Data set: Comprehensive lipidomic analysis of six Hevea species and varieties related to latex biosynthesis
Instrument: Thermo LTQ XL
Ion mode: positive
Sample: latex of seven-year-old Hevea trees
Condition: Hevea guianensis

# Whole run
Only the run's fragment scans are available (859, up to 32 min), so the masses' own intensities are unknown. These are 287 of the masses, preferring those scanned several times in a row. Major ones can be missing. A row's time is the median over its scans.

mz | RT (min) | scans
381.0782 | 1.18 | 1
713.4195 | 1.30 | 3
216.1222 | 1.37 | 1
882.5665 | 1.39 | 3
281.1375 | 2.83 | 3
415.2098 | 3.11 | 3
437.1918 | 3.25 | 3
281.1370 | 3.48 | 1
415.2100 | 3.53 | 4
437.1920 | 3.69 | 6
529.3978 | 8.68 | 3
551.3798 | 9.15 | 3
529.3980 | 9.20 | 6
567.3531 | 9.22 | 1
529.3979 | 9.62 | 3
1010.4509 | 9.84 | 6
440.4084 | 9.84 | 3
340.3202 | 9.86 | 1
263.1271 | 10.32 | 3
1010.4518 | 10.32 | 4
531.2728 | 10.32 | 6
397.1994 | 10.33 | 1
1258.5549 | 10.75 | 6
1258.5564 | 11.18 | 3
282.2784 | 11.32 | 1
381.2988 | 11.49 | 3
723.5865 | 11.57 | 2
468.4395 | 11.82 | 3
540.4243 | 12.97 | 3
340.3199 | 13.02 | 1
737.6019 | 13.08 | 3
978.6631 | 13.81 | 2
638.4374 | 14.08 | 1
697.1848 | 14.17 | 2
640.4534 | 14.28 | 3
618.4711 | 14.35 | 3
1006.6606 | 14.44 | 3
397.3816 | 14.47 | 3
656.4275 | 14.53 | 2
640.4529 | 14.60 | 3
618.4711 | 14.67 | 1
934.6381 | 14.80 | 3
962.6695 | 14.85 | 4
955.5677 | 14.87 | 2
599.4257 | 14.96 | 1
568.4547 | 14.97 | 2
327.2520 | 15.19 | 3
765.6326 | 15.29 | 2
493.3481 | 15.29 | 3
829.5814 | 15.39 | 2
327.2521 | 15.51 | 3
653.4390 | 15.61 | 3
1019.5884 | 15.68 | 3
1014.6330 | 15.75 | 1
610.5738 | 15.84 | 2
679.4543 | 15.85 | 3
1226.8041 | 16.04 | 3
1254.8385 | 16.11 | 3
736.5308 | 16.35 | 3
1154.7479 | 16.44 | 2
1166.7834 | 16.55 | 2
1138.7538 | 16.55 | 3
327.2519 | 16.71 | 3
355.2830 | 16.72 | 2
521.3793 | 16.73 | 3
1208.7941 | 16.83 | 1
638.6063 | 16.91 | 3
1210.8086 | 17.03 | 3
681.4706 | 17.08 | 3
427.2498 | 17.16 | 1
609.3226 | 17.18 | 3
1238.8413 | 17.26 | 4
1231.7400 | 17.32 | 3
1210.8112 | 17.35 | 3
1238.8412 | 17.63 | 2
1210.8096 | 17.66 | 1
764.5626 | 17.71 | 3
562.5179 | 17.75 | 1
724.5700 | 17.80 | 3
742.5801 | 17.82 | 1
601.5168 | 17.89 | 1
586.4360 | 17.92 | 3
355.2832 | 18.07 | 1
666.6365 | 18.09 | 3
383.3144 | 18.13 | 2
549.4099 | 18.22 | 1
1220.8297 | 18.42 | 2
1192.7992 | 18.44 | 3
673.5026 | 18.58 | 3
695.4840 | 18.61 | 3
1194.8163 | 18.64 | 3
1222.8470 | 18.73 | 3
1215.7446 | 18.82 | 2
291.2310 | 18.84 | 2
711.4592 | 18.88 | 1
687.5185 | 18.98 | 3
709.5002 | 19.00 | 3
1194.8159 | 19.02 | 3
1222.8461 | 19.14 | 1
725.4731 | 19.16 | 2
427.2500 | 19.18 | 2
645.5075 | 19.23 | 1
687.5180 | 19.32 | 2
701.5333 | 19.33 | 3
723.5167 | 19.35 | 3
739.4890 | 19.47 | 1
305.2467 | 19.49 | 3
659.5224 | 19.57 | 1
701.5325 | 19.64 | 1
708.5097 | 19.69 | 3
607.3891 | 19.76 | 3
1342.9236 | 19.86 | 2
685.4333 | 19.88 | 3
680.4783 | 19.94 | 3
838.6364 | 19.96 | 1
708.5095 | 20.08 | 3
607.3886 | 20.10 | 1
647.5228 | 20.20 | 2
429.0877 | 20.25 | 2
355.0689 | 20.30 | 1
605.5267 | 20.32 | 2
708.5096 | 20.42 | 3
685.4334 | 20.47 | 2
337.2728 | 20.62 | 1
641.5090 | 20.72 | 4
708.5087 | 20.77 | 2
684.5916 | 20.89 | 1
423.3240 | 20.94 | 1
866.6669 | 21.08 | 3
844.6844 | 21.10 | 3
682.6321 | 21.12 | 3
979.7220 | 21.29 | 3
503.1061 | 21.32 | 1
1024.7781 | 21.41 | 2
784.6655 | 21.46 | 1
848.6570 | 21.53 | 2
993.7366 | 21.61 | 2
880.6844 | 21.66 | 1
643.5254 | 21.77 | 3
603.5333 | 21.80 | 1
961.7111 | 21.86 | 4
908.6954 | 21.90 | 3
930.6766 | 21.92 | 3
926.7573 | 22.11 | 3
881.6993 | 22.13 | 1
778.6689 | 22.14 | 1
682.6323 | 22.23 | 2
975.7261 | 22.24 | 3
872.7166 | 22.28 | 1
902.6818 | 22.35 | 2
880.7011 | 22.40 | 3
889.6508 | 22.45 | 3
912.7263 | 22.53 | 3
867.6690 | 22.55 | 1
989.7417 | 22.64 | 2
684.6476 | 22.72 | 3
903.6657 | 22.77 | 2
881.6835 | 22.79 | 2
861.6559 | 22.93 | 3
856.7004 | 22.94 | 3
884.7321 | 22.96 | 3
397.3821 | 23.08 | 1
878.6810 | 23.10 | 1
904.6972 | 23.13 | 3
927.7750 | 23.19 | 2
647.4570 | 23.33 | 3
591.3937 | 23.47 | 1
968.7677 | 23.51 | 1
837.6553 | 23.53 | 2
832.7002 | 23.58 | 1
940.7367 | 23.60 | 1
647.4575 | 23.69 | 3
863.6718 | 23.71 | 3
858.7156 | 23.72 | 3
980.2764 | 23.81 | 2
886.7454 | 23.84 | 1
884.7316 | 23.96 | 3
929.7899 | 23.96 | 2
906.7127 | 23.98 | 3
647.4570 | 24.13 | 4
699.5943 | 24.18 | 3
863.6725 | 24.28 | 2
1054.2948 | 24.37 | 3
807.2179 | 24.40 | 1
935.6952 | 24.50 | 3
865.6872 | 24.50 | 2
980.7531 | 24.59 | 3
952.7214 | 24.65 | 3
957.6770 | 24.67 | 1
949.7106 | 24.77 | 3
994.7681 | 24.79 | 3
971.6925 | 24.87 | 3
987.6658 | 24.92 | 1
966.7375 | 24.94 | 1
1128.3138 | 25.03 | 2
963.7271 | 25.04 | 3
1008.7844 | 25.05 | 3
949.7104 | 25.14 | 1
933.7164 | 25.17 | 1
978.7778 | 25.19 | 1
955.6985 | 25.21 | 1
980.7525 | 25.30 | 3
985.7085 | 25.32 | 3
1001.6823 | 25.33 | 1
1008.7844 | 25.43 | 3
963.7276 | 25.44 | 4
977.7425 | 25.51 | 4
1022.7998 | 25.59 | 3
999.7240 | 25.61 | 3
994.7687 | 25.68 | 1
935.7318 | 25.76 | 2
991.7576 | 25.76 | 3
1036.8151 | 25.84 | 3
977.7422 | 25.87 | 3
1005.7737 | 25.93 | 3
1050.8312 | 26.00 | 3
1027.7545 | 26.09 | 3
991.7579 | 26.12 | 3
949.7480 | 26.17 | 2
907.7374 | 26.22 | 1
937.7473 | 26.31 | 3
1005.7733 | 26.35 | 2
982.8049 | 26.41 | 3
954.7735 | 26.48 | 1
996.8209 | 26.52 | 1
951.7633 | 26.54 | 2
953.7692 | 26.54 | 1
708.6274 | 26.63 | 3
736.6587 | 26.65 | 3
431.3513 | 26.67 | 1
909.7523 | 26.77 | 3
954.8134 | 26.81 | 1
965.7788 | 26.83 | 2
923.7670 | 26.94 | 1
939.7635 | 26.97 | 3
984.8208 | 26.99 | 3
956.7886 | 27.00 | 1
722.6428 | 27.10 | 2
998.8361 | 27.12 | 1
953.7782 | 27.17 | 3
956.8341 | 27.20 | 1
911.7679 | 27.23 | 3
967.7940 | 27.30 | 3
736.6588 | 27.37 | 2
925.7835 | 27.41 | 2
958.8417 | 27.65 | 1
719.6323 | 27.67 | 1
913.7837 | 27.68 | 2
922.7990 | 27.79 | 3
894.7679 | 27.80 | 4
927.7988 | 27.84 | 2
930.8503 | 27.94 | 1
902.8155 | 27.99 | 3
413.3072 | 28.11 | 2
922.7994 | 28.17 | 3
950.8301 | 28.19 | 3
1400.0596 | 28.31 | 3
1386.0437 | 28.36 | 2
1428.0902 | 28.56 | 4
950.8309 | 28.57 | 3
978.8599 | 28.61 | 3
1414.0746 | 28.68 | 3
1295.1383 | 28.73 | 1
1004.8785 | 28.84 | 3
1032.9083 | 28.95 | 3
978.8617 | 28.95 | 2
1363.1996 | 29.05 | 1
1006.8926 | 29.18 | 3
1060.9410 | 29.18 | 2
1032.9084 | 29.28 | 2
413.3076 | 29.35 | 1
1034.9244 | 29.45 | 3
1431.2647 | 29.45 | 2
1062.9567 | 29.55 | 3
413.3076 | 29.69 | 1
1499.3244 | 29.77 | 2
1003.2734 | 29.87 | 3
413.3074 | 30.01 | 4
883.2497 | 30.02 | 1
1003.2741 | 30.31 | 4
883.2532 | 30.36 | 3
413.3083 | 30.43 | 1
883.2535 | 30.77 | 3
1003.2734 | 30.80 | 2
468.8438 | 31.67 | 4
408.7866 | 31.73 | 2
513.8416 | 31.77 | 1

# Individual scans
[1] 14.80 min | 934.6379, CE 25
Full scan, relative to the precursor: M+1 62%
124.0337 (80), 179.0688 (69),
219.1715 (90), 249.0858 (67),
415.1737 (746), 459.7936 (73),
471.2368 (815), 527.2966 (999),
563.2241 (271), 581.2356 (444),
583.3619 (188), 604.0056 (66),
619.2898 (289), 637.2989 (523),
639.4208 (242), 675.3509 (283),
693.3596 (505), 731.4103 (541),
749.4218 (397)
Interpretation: [M+NH4]+ of C56H84O10; best candidate, uncertain: CC(C)(C)c1cc(CCC(=O)OCC(CO)(COC(=O)CCc2cc(C(C)(C)C)c(O)c(C(C)(C)C)c2)COC(=O)CCc2cc(C(C)(C)C)c(O)c(C(C)(C)C)c2)cc(C(C)(C)C)c1O.
Peaks:
179.0688 = C10H11O3+
415.1737 = C23H27O7+
471.2368 = C27H35O7+
527.2966 = C31H43O7+
581.2356 = C32H37O10+
583.3619 = C38H49NO4+•
637.2989 = C36H45O10+
639.4208 = C39H59O7+
693.3596 = C40H53O10+
749.4218 = C44H61O10+
Candidates for C56H84O10 [M+NH4]+, with the chance of each:
CC(C)(C)c1cc(CCC(=O)OCC(CO)(COC(=O)CCc2cc(C(C)(C)C)c(O)c(C(C)(C)C)c2)COC(=O)CCc2cc(C(C)(C)C)c(O)c(C(C)(C)C)c2)cc(C(C)(C)C)c1O: 0.67
something else: 0.33

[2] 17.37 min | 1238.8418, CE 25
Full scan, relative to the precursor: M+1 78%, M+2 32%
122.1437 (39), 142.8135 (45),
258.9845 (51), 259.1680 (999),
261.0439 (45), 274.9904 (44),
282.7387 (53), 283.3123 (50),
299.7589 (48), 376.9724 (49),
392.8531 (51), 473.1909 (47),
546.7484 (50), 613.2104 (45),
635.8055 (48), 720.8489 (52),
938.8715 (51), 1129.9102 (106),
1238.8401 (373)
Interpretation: Ion C63H113N11NaO12+, likely [M+Na]+ of C63H113N11O12; structure open. This scan alone may not settle the call.
Peaks:
259.1680 = C17H23O2+
1238.8401 = C63H113N11NaO12+ precursor
Candidates for C63H113N11O12 [M+Na]+, with the chance of each:
Alisporivir, CC=CCC(C)C(O)C1C(=O)NC(CC)C(=O)N(C)C(C)C(=O)N(CC)C(C(C)C)C(=O)NC(C(C)C)C(=O)N(C)C(CC(C)C)C(=O)NC(C)C(=O)NC(C)C(=O)N(C)C(CC(C)C)C(=O)N(C)C(CC(C)C)C(=O)N(C)C(C(C)C)C(=O)N1C: 0.29
CC=CCC(C)C(O)C1C(=O)NC(CC)C(=O)N(C)C(C)C(=O)N(C)C(CC(C)C)C(=O)NC(C(C)C)C(=O)N(C)C(CC(C)C)C(=O)NC(C)C(=O)NC(C)C(=O)N(C)C(CC(C)C)C(=O)N(C)C(CC(C)C)C(=O)N(C)C(C(C)C)C(=O)N1C: 0.12
Cyclosporin D, CC=CCC(C)C(O)C1C(=O)NC(C(C)C)C(=O)N(C)CC(=O)N(C)C(CC(C)C)C(=O)NC(C(C)C)C(=O)N(C)C(CC(C)C)C(=O)NC(C)C(=O)NC(C)C(=O)N(C)C(CC(C)C)C(=O)N(C)C(CC(C)C)C(=O)N(C)C(C(C)C)C(=O)N1C: 0.05
CC=CCC(C)C(O)C1C(=O)NC(CC)C(=O)N(C)CC(=O)N(C)C(CC(C)C)C(=O)NC(C(C)C)C(=O)N(C)C(CC(C)C)C(=O)NC(C)C(=O)N(C)C(C)C(=O)N(C)C(CC(C)C)C(=O)N(C)C(CC(C)C)C(=O)N(C)C(C(C)C)C(=O)N1C: 0.05
CC=CCC(C)C(O)C1C(=O)NC(CC)C(=O)N(C)CC(=O)N(C)C(CC(C)C)C(=O)NC(C(C)C)C(=O)N(C)C(CC(C)C)C(=O)NC(CC)C(=O)NC(C)C(=O)N(C)C(CC(C)C)C(=O)N(C)C(CC(C)C)C(=O)N(C)C(C(C)C)C(=O)N1C: 0.03
something else: 0.46

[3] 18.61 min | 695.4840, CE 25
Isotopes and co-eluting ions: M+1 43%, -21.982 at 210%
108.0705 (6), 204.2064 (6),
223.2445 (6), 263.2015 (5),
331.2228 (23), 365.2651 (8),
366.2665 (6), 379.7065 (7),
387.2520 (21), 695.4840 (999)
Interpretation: Ion C41H68NaO7+, likely [M+Na]+ of C41H68O7; structure open. This ion alone may not settle the call.
Peaks:
331.2228 = C19H32NaO3+
365.2651 = C20H38NaO4+
387.2520 = C24H35O4+
695.4840 = C41H68NaO7+ precursor

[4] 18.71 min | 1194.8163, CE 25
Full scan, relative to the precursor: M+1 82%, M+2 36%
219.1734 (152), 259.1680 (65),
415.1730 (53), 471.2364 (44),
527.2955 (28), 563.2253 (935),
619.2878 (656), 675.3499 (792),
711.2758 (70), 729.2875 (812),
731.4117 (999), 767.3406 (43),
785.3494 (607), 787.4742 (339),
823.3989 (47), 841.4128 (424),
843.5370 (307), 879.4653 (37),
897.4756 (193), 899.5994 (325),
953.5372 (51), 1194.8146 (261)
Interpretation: [M+NH4]+ of C73H108O12: Antioxidant 1010, CC(C)(C)c1cc(CCC(=O)OCC(COC(=O)CCc2cc(C(C)(C)C)c(O)c(C(C)(C)C)c2)(COC(=O)CCc2cc(C(C)(C)C)c(O)c(C(C)(C)C)c2)COC(=O)CCc2cc(C(C)(C)C)c(O)c(C(C)(C)C)c2)cc(C(C)(C)C)c1O.
Peaks:
219.1734 = C15H23O+
259.1680 = C17H23O2+
415.1730 = C23H27O7+
471.2364 = C27H35O7+
675.3499 = C40H51O9+
729.2875 = C41H45O12+
731.4117 = C44H59O9+
785.3494 = C45H53O12+
787.4742 = C48H67O9+
841.4128 = C49H61O12+
843.5370 = C52H75O9+
897.4756 = C53H69O12+
899.5994 = C56H83O9+
953.5372 = C57H77O12+
1194.8146 = C73H112NO12+ precursor

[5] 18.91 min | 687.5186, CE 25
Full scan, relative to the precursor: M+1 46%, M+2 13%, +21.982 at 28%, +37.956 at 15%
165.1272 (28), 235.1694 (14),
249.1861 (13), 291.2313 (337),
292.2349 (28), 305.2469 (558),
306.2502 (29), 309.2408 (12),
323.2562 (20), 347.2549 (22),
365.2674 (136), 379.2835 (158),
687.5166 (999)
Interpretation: Ion C42H71O7+, likely [M+H]+ of C42H70O7; structure open.
Peaks:
165.1272 = C11H17O+
291.2313 = C19H31O2+
305.2469 = C20H33O2+
365.2674 = C22H37O4+
379.2835 = C23H39O4+
687.5166 = C42H71O7+ precursor
Candidates for C42H70O7 [M+H]+, with the chance of each:
CCCCCc1cc(C)c(CCCCCCCCC(=O)OC(CO)COC(=O)CCCCCCCCc2oc(CCCCC)c(C)c2C)o1: 0.12
CCCCCc1cc(C)c(CCCCCCCCC(=O)OCC(CO)OC(=O)CCCCCCCCc2oc(CCCCC)c(C)c2C)o1: 0.12
CCCCCc1cc(C)c(CCCCCCCCC(=O)OCC(CO)OC(=O)CCCCCCCCCCc2oc(CCC)c(C)c2C)o1: 0.04
something else: 0.72

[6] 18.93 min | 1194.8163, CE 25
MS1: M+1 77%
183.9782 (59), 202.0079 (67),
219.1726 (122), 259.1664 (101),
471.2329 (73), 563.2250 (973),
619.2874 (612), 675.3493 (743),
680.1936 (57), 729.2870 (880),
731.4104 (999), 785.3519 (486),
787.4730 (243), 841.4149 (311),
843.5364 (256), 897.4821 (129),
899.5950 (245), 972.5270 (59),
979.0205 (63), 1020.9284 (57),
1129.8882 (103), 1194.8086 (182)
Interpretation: [M+NH4]+ of C73H108O12: Antioxidant 1010, CC(C)(C)c1cc(CCC(=O)OCC(COC(=O)CCc2cc(C(C)(C)C)c(O)c(C(C)(C)C)c2)(COC(=O)CCc2cc(C(C)(C)C)c(O)c(C(C)(C)C)c2)COC(=O)CCc2cc(C(C)(C)C)c(O)c(C(C)(C)C)c2)cc(C(C)(C)C)c1O.
Peaks:
219.1726 = C15H23O+
675.3493 = C40H51O9+
729.2870 = C41H45O12+
731.4104 = C44H59O9+
787.4730 = C48H67O9+
843.5364 = C52H75O9+
1194.8086 = C73H112NO12+ precursor

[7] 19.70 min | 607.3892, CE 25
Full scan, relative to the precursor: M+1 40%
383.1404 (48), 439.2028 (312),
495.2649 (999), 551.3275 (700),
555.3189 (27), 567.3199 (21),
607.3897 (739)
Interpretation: Ion C38H56O4P+, likely [M+H]+ of C38H55O4P; structure open.

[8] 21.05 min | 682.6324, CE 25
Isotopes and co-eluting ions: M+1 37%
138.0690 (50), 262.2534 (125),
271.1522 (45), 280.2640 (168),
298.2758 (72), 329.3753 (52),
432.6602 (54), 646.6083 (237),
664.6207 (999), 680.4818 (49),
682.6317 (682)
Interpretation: Ion C42H84NO5+, likely [M+H]+ of C42H83NO5; structure open. Likely class: Sphingolipids. This scan alone may not settle the call.
Peaks:
271.1522 = C14H23O5+
646.6083 = C42H80NO3+ loss of 2 H2O
664.6207 = C42H82NO4+ loss of H2O
682.6317 = C42H84NO5+ precursor

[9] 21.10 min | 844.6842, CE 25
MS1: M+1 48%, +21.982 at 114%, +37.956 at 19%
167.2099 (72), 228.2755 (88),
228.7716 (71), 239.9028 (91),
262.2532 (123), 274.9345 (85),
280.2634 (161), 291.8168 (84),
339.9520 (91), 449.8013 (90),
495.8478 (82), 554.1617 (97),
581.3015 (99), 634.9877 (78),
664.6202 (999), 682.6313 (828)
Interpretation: Probably HexCer 42:1;O4, C48H93NO10, as [M+H]+. This scan alone may not settle the call.
Peaks:
664.6202 = C42H82NO4+
682.6313 = C42H84NO5+

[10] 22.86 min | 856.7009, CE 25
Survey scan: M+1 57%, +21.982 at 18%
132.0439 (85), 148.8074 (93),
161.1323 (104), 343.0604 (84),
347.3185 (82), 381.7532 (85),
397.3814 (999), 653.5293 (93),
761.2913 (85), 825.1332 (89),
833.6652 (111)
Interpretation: [M+NH4]+ of C53H90O7; probably CCCCCC=CCC=CCCCCCCCC(=O)OCC1OC(OC2CCC3(C)C(=CCC4C3CCC3(C)C(C(C)CCC(CC)C(C)C)CCC43)C2)C(O)C(O)C1O or a near isomer.
Peaks:
161.1323 = C12H17+
397.3814 = C29H49+
Candidates for C53H90O7 [M+NH4]+, with the chance of each:
CCCCCC=CCC=CCCCCCCCC(=O)OCC1OC(OC2CCC3(C)C(=CCC4C3CCC3(C)C(C(C)CCC(CC)C(C)C)CCC43)C2)C(O)C(O)C1O: 0.38
CCCCCCCCCC=CCCCCCCCC(=O)OCC1OC(OC2CCC3(C)C(=CCC4C3CCC3(C)C(C(C)C=CC(C)C(C)C)CCC43)C2)C(O)C(O)C1O: 0.08
CCCCCCC=CCC=CCCCCCCCC(=O)OCC1OC(OC2CCC3(C)C(=CCC4C3CCC3(C)C(C(C)CCC(C)C(C)C)CCC43)C2)C(O)C(O)C1O: 0.07
CCCCCCC=CCC=CCCCCCCC(=O)OCC1OC(OC2CCC3(C)C(=CCC4C3CCC3(C)C(C(C)CCC(CC)C(C)C)CCC43)C2)C(O)C(O)C1O: 0.07
CCCCCC=CCC=CCCCCCCCC(=O)OC1C(O)C(CO)OC(OC2CCC3(C)C(=CCC4C3CCC3(C)C(C(C)CCC(CC)C(C)C)CCC43)C2)C1O: 0.05
something else: 0.35

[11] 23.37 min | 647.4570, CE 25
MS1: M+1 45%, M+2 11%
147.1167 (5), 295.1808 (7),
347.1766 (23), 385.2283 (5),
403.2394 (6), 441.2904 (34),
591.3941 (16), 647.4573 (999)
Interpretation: Ion C42H64O3P+, likely [M+H]+ of C42H63O3P; structure open.
Peaks:
147.1167 = C11H15+
347.1766 = C27H23+
591.3941 = C38H56O3P+ loss of C4H8
647.4573 = C42H64O3P+ precursor
Candidates for C42H63O3P [M+H]+, with the chance of each:
Irgafos 168, CC(C)(C)c1ccc(OP(Oc2ccc(C(C)(C)C)cc2C(C)(C)C)Oc2ccc(C(C)(C)C)cc2C(C)(C)C)c(C(C)(C)C)c1: 0.41
tris(3,5-ditert-butylphenyl) phosphite, CC(C)(C)c1cc(OP(Oc2cc(C(C)(C)C)cc(C(C)(C)C)c2)Oc2cc(C(C)(C)C)cc(C(C)(C)C)c2)cc(C(C)(C)C)c1: 0.03
something else: 0.56

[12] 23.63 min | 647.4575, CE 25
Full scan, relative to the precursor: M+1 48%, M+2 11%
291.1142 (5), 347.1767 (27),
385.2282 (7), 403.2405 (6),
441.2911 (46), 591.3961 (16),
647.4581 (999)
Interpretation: Ion C42H64O3P+, likely [M+H]+ of C42H63O3P; structure open.

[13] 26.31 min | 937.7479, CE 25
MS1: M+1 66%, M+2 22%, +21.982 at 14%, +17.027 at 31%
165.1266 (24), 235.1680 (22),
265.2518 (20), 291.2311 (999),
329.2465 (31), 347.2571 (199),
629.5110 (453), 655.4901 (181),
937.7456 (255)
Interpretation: Ion C59H101O8+, likely [M+H]+ of C59H100O8; structure open. Likely class: Glycerolipids.
Peaks:
291.2311 = C19H31O2+
347.2571 = C22H35O3+
629.5110 = C40H69O5+
655.4901 = C41H67O6+
937.7456 = C59H101O8+ precursor

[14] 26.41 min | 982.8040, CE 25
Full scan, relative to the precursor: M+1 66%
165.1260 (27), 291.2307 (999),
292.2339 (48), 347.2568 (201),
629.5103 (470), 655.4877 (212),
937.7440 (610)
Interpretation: Ion C61H108NO8+, likely [M+NH4]+ of C61H104O8; structure open.
Peaks:
291.2307 = C19H31O2+
347.2568 = C22H35O3+
629.5103 = C40H69O5+
937.7440 = C59H101O8+ loss of C2H7N

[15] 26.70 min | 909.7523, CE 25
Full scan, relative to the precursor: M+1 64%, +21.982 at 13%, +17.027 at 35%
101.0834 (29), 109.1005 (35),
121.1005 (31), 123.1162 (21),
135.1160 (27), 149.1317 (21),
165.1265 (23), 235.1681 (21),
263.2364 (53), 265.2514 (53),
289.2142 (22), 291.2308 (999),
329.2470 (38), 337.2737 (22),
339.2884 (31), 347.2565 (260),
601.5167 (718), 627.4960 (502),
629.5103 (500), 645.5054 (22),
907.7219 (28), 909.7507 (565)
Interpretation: Ion C58H101O7+, likely [M+H]+ of C58H100O7; structure open.
Peaks:
263.2364 = C18H31O+
265.2514 = C18H33O+
291.2308 = C19H31O2+
347.2565 = C22H35O3+
601.5167 = C39H69O4+
627.4960 = C40H67O5+
629.5103 = C40H69O5+
909.7507 = C58H101O7+ precursor
Candidates for C58H100O7 [M+H]+, with the chance of each:
CCCCCC=CCC=CCCCCCCCC(=O)OC(COC(=O)CCCCCCCC=CCCCCCCCC)COC(=O)CCCCCCCCc1oc(CCCCC)cc1C (in silico): 0.17
something else: 0.83

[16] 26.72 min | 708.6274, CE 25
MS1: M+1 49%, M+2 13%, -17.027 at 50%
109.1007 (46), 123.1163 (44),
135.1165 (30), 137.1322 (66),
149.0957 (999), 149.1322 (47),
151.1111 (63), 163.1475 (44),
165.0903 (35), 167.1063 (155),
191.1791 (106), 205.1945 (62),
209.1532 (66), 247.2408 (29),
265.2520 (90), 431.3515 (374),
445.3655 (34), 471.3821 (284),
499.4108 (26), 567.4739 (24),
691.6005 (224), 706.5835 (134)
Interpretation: Ion C47H82NO3+, likely [M+NH4]+ of C47H78O3; structure open.
Peaks:
109.1007 = C8H13+
123.1163 = C9H15+
137.1322 = C10H17+
149.0957 = C10H13O+
149.1322 = C11H17+
151.1111 = C10H15O+
163.1475 = C12H19+
167.1063 = C10H15O2+
191.1791 = C14H23+
205.1945 = C15H25+
209.1532 = C13H21O2+
265.2520 = C18H33O+
471.3821 = C31H51O3+
691.6005 = C47H79O3+ loss of NH3
Candidates for C47H78O3 [M+NH4]+, with the chance of each:
CCCCCCCCCCCCCCCCCC(=O)Oc1c(C)c(C)c2c(c1C)CCC(C)(CCC=C(C)CCC=C(C)CCC=C(C)C)O2 (in silico): 0.20
something else: 0.80

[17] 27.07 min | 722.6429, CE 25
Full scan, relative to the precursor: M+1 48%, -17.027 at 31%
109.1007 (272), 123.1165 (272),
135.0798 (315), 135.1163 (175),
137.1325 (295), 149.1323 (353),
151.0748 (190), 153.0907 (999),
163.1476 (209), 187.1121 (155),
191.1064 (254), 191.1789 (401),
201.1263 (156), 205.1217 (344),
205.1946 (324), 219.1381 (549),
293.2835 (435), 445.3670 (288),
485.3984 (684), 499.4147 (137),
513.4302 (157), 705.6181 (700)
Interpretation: Ion C48H84NO3+, likely [M+NH4]+ of C48H80O3; structure open.
Peaks:
109.1007 = C8H13+
123.1165 = C9H15+
135.0798 = C9H11O+
135.1163 = C10H15+
137.1325 = C10H17+
149.1323 = C11H17+
151.0748 = C9H11O2+
153.0907 = C9H13O2+
163.1476 = C12H19+
191.1064 = C12H15O2+
191.1789 = C14H23+
201.1263 = C14H17O+
205.1217 = C13H17O2+
205.1946 = C15H25+

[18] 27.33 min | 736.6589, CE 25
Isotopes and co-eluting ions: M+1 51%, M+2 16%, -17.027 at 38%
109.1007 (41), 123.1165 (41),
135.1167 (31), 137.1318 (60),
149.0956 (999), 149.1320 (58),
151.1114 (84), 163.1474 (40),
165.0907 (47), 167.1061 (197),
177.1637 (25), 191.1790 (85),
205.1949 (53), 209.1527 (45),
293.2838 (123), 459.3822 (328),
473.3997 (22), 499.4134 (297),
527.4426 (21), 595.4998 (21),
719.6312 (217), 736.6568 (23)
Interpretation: Ion C49H86NO3+; neutral C49H82O3, RDBE 9; structure open.
Peaks:
109.1007 = C8H13+
123.1165 = C9H15+
137.1318 = C10H17+
149.0956 = C10H13O+
149.1320 = C11H17+
151.1114 = C10H15O+
163.1474 = C12H19+
165.0907 = C10H13O2+
167.1061 = C10H15O2+
191.1790 = C14H23+
205.1949 = C15H25+
209.1527 = C13H21O2+
459.3822 = C30H51O3+
499.4134 = C33H55O3+
719.6312 = C49H83O3+ loss of NH3
736.6568 = C49H86NO3+ precursor

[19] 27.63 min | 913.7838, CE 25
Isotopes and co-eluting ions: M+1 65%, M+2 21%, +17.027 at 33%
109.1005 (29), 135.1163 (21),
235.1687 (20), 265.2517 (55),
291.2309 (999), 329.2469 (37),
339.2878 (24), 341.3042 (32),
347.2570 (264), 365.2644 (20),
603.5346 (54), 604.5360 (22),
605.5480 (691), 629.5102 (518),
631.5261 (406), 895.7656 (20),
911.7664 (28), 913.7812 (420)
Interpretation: Ion C58H105O7+, likely [M+H]+ of C58H104O7; structure open.
Peaks:
265.2517 = C18H33O+
291.2309 = C19H31O2+
347.2570 = C22H35O3+
605.5480 = C39H73O4+
629.5102 = C40H69O5+
631.5261 = C40H71O5+
913.7812 = C58H105O7+ precursor
Candidates for C58H104O7 [M+H]+, with the chance of each:
CCCCCCCCC=CCCCCCCCC(=O)OC(COC(=O)CCCCCCCCCCCCCCCCC)COC(=O)CCCCCCCCc1oc(CCCCC)cc1C (in silico): 0.15
something else: 0.85

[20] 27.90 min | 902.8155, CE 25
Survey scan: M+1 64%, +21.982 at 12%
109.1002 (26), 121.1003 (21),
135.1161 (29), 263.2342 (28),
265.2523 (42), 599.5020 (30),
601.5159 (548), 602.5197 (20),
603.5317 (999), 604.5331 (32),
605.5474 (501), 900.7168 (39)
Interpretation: Level 3: TG 54:3 | C57H104O6 | [M+NH4]+. Sum composition; the individual chains are not resolved.
Peaks:
265.2523 = C18H33O+
601.5159 = C39H69O4+
603.5317 = C39H71O4+
605.5474 = C39H73O4+

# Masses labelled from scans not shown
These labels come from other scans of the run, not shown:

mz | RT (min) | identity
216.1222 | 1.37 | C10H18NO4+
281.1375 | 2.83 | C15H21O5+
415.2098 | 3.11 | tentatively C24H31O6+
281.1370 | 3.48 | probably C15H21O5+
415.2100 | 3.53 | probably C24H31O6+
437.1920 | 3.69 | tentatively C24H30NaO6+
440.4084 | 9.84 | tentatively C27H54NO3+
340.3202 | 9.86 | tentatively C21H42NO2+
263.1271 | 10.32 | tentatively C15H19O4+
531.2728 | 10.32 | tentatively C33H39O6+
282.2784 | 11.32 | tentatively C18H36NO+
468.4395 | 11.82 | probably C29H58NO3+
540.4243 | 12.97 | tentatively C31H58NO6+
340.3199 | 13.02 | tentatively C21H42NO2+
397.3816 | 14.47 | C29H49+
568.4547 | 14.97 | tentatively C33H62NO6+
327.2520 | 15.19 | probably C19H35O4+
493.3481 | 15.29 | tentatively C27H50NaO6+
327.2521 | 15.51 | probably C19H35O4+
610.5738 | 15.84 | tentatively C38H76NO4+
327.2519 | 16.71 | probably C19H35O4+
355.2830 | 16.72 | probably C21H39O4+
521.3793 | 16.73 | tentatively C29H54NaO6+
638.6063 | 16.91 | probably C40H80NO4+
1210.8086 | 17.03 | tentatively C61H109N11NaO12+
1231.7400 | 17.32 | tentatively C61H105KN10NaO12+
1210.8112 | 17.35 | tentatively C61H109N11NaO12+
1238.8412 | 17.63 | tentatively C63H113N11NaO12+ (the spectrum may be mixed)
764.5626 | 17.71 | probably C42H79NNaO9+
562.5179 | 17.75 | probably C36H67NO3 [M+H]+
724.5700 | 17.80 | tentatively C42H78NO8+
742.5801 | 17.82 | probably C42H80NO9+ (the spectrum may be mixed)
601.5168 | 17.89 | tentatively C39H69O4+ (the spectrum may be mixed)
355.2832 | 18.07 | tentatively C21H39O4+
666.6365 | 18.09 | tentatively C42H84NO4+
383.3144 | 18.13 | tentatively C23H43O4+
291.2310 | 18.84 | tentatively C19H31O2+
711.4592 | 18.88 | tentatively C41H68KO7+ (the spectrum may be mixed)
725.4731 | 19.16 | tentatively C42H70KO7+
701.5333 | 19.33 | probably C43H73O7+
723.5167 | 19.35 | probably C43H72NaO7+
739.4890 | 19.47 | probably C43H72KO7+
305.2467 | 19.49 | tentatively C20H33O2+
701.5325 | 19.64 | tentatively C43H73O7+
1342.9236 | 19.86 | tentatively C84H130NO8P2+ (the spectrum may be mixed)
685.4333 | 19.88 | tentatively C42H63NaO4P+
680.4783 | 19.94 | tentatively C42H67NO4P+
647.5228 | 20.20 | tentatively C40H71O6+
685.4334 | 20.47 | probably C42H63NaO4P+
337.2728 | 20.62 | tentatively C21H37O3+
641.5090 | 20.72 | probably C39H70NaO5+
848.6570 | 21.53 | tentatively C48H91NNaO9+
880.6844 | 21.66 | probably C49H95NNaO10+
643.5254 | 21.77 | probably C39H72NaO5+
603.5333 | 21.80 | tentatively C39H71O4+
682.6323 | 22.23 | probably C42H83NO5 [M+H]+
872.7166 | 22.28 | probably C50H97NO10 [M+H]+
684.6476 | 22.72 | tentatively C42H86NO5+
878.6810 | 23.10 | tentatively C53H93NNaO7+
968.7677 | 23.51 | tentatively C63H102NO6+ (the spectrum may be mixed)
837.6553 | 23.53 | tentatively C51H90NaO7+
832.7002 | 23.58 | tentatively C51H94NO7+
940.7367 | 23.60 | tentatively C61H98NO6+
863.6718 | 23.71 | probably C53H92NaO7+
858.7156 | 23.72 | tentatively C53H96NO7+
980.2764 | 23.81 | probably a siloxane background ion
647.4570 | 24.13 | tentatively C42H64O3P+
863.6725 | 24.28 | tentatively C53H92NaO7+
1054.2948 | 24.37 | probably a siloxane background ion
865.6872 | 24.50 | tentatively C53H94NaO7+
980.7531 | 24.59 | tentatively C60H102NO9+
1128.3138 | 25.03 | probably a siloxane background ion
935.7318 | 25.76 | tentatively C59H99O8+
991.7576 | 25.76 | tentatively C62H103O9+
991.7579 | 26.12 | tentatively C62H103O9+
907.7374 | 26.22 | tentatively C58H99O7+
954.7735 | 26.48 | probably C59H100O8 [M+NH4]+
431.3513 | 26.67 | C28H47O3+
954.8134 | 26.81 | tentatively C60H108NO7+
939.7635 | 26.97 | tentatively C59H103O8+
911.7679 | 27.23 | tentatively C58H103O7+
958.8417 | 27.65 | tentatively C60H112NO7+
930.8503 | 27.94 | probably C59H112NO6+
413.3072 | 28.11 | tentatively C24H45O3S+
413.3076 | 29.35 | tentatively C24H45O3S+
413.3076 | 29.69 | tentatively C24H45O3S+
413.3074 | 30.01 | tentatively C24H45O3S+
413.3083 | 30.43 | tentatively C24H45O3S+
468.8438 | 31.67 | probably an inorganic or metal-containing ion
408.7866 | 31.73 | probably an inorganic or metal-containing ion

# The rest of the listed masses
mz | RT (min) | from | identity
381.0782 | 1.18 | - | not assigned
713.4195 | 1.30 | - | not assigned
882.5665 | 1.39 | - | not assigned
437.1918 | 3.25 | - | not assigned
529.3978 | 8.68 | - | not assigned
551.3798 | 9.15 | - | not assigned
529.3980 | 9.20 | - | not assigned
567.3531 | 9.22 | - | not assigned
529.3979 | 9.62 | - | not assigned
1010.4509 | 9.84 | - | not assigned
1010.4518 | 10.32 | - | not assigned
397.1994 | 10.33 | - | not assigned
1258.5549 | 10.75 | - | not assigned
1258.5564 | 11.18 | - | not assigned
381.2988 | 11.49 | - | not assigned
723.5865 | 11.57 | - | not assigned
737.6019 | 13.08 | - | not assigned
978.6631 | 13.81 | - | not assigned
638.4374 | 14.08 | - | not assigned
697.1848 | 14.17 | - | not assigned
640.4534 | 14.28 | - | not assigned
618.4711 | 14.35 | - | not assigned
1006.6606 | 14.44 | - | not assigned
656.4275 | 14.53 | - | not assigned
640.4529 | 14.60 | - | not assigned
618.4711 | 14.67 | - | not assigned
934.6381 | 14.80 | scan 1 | tentatively CC(C)(C)c1cc(CCC(=O)OCC(CO)(COC(=O)CCc2cc(C(C)(C)C)c(O)c(C(C)(C)C)c2)COC(=O)CCc2cc(C(C)(C)C)c(O)c(C(C)(C)C)c2)cc(C(C)(C)C)c1O, C56H84O10 [M+NH4]+, usually a lab contaminant
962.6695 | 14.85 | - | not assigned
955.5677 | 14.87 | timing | probably [M+K]+ of the molecule that gives 934.6381 (C56H84O10), usually a lab contaminant
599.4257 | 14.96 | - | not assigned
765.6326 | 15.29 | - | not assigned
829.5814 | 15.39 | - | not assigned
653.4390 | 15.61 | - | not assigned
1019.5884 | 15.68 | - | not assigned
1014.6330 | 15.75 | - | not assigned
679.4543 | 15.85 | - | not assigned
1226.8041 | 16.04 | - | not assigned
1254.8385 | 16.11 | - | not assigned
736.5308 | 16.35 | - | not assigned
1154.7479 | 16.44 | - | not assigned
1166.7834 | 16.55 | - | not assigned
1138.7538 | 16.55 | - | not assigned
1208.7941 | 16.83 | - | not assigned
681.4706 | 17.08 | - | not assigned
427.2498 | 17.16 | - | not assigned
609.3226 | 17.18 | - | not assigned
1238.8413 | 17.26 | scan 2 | probably C63H113N11O12 [M+Na]+
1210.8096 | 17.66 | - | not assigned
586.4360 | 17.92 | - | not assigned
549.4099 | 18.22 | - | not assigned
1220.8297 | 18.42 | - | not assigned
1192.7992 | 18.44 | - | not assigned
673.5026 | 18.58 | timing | probably [M+H]+ of the molecule that gives 695.4840 (C41H68O7)
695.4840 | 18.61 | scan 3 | probably C41H68O7 [M+Na]+
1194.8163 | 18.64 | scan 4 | Antioxidant 1010, C73H108O12 [M+NH4]+, usually a lab contaminant
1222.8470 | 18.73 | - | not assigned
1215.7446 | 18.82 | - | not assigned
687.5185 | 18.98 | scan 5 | probably C42H70O7 [M+H]+
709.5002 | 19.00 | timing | probably [M+Na]+ of the molecule that gives 687.5185 (C42H70O7)
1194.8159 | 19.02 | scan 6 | Antioxidant 1010, C73H108O12 [M+NH4]+, usually a lab contaminant
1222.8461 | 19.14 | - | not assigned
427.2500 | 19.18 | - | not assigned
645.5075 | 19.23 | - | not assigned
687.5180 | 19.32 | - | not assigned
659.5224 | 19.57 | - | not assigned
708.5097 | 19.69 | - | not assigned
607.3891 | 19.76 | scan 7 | probably C38H55O4P [M+H]+
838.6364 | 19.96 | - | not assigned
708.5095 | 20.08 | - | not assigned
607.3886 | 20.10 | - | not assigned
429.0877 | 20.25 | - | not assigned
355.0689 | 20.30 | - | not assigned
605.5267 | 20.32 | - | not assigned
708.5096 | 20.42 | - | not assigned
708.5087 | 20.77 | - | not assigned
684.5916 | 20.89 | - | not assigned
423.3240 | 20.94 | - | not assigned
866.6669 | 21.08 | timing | probably [M+Na]+ of the molecule that gives 844.6844 (likely HexCer 42:1;O4)
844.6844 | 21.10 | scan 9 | likely HexCer 42:1;O4, C48H93NO10 [M+H]+
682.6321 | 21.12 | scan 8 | probably C42H83NO5 [M+H]+
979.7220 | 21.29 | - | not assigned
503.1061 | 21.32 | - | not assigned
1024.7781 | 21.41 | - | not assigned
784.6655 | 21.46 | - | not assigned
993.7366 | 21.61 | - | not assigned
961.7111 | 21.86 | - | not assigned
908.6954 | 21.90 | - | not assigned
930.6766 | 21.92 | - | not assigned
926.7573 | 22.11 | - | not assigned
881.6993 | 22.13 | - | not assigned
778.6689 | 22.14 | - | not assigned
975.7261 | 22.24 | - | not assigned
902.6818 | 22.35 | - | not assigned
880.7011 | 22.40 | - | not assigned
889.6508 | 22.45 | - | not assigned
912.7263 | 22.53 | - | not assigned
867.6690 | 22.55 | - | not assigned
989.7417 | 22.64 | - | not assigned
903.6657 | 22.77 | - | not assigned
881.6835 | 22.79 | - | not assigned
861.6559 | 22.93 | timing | probably [M+Na]+ of the molecule that gives 856.7004 (C53H90O7)
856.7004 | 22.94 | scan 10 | likely CCCCCC=CCC=CCCCCCCCC(=O)OCC1OC(OC2CCC3(C)C(=CCC4C3CCC3(C)C(C(C)CCC(CC)C(C)C)CCC43)C2)C(O)C(O)C1O or an isomer, C53H90O7 [M+NH4]+
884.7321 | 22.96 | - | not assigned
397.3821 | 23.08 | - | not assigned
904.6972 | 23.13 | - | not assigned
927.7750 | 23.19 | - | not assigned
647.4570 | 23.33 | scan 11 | probably C42H63O3P [M+H]+
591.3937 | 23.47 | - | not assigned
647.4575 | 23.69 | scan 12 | probably C42H63O3P [M+H]+
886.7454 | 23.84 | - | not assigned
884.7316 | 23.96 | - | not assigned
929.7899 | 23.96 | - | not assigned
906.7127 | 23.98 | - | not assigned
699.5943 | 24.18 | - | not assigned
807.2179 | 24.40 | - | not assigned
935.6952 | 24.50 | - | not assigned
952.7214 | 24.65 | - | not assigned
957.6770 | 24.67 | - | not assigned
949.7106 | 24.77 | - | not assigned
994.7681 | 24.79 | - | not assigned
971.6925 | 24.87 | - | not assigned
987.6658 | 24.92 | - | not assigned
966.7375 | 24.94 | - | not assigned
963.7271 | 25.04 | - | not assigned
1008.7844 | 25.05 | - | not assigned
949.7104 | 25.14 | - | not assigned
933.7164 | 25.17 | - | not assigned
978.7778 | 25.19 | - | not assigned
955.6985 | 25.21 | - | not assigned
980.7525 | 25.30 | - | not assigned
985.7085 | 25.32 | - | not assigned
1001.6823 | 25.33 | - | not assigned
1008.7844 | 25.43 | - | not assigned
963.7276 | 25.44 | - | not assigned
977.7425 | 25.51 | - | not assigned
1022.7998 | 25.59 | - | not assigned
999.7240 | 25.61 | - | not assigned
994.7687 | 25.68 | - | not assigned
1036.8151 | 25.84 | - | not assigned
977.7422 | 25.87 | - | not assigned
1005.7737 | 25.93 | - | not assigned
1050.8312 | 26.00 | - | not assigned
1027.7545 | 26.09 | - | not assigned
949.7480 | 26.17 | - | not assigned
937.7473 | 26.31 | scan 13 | probably C59H100O8 [M+H]+
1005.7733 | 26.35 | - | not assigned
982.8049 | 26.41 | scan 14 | probably C61H104O8 [M+NH4]+
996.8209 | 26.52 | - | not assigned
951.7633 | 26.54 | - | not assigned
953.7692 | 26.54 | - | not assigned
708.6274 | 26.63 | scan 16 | probably C47H78O3 [M+NH4]+
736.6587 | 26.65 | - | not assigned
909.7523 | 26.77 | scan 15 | probably C58H100O7 [M+H]+
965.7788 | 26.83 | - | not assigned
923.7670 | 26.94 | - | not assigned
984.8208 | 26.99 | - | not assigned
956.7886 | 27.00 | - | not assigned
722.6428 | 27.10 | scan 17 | probably C48H80O3 [M+NH4]+
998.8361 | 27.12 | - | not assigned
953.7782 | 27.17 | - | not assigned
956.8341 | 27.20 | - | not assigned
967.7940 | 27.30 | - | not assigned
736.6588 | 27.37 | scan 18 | C49H86NO3+
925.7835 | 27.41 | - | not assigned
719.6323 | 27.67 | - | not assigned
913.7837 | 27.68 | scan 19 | probably C58H104O7 [M+H]+
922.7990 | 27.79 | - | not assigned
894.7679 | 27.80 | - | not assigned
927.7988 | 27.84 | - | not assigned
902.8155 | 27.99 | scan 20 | TG 54:3, C57H104O6 [M+NH4]+
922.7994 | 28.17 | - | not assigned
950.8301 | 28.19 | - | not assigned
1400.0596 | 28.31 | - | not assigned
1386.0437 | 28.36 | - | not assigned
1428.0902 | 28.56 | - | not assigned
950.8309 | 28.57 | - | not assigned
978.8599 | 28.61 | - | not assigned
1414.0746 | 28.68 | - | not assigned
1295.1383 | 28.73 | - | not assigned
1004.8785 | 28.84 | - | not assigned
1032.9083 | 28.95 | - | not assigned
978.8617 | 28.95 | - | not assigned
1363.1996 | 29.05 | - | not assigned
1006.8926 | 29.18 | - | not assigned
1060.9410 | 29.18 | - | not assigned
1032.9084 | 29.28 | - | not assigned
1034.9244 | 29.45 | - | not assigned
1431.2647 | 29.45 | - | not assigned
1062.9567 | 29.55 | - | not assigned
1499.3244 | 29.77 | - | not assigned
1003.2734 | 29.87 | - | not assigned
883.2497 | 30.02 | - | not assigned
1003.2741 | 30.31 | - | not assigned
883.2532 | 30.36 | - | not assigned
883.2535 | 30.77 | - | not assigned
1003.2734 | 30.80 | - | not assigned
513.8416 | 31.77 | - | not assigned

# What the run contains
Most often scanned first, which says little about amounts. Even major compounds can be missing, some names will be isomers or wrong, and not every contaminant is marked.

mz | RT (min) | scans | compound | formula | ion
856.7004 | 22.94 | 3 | likely CCCCCC=CCC=CCCCCCCCC(=O)OCC1OC(OC2CCC3(C)C(=CCC4C3CCC3(C)C(C(C)CCC(CC)C(C)C)CCC43)C2)C(O)C(O)C1O or an isomer | C53H90O7 | [M+NH4]+
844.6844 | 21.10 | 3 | likely HexCer 42:1;O4 | C48H93NO10 | [M+H]+
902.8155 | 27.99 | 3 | TG 54:3 | C57H104O6 | [M+NH4]+
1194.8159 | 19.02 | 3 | Antioxidant 1010, usually a lab contaminant | C73H108O12 | [M+NH4]+
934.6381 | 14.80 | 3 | tentatively CC(C)(C)c1cc(CCC(=O)OCC(CO)(COC(=O)CCc2cc(C(C)(C)C)c(O)c(C(C)(C)C)c2)COC(=O)CCc2cc(C(C)(C)C)c(O)c(C(C)(C)C)c2)cc(C(C)(C)C)c1O, usually a lab contaminant | C56H84O10 | [M+NH4]+

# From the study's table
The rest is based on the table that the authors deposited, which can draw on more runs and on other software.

Positive-mode lipids in latex of Hevea guianensis

Latex was tapped from seven-year-old Hevea guianensis trees in a Hevea species collection in Indonesia. This relative of the commercial rubber tree makes latex that is not suited to product use. Lipids were extracted with chloroform and methanol and measured by reversed-phase LC-MS/MS in positive ion mode, which mainly captures neutral lipids, steryl glycosides, ceramides and galactolipids.

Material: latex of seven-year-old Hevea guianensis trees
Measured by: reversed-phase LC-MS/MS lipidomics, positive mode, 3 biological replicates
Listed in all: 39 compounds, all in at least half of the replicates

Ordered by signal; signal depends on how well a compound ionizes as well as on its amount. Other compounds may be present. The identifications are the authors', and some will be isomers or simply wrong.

TG 18:1_18:1_18:2; TG 18:1_18:2_18:2; TG 18:2_18:2_18:2; TG 18:0_18:1_18:2; TG 20:0_18:1_18:2; ASG 29:1;O;Hex;FA 18:0; ASG 29:1;O;Hex;FA 20:0; TG 16:0_18:2_18:2; ASG 29:1;O;Hex;FA 18:2; TG 16:0_18:1_18:2; ASG 29:1;O;Hex;FA 18:1; TG 16:0_18:1_18:1; HexCer 18:1;O3/24:0;(2OH); TG 18:0_18:1_18:1; ASG 29:1;O;Hex;FA 20:2; Cer 18:0;O3/24:0;O; TG 18:2_18:2_18:3; TG 20:0_18:1_18:1; ASG 29:1;O;Hex;FA 20:4; ST 29:1;O.
ASG 29:1;O;Hex;FA 22:2; HexCer 18:2;O2/18:0;O; Cer 18:1;O3/24:0;(2OH); HexCer 18:1;O3/26:0;(2OH); HexCer 18:1;O3/25:0;(2OH); HexCer 18:2;O2/24:0;O; HexCer 18:1;O3/23:0;(2OH); ASG 29:1;O;Hex;FA 18:3; DG 18:0_18:2; HexCer 18:2;O2/16:0;O; DGDG 18:0_18:2: found in 2 of 3; Cer 18:0;O3/25:0;(2OH); Cer 18:0;O3/23:0;O; HexCer 18:2;O2/20:0;O; Cer 18:1;O3/22:0;(2OH); ASG 29:2;O;Hex;FA 18:2; DG 18:1_18:2: found in 2 of 3; Cer 18:1;O3/23:0;(2OH); DG 18:0_18:1: found in 2 of 3.

The top rows are triacylglycerols made mostly of 18:1 and 18:2 chains. Acylated hexosyl sitosterols and a 2-hydroxy very-long-chain hexosylceramide follow, along with free sitosterol.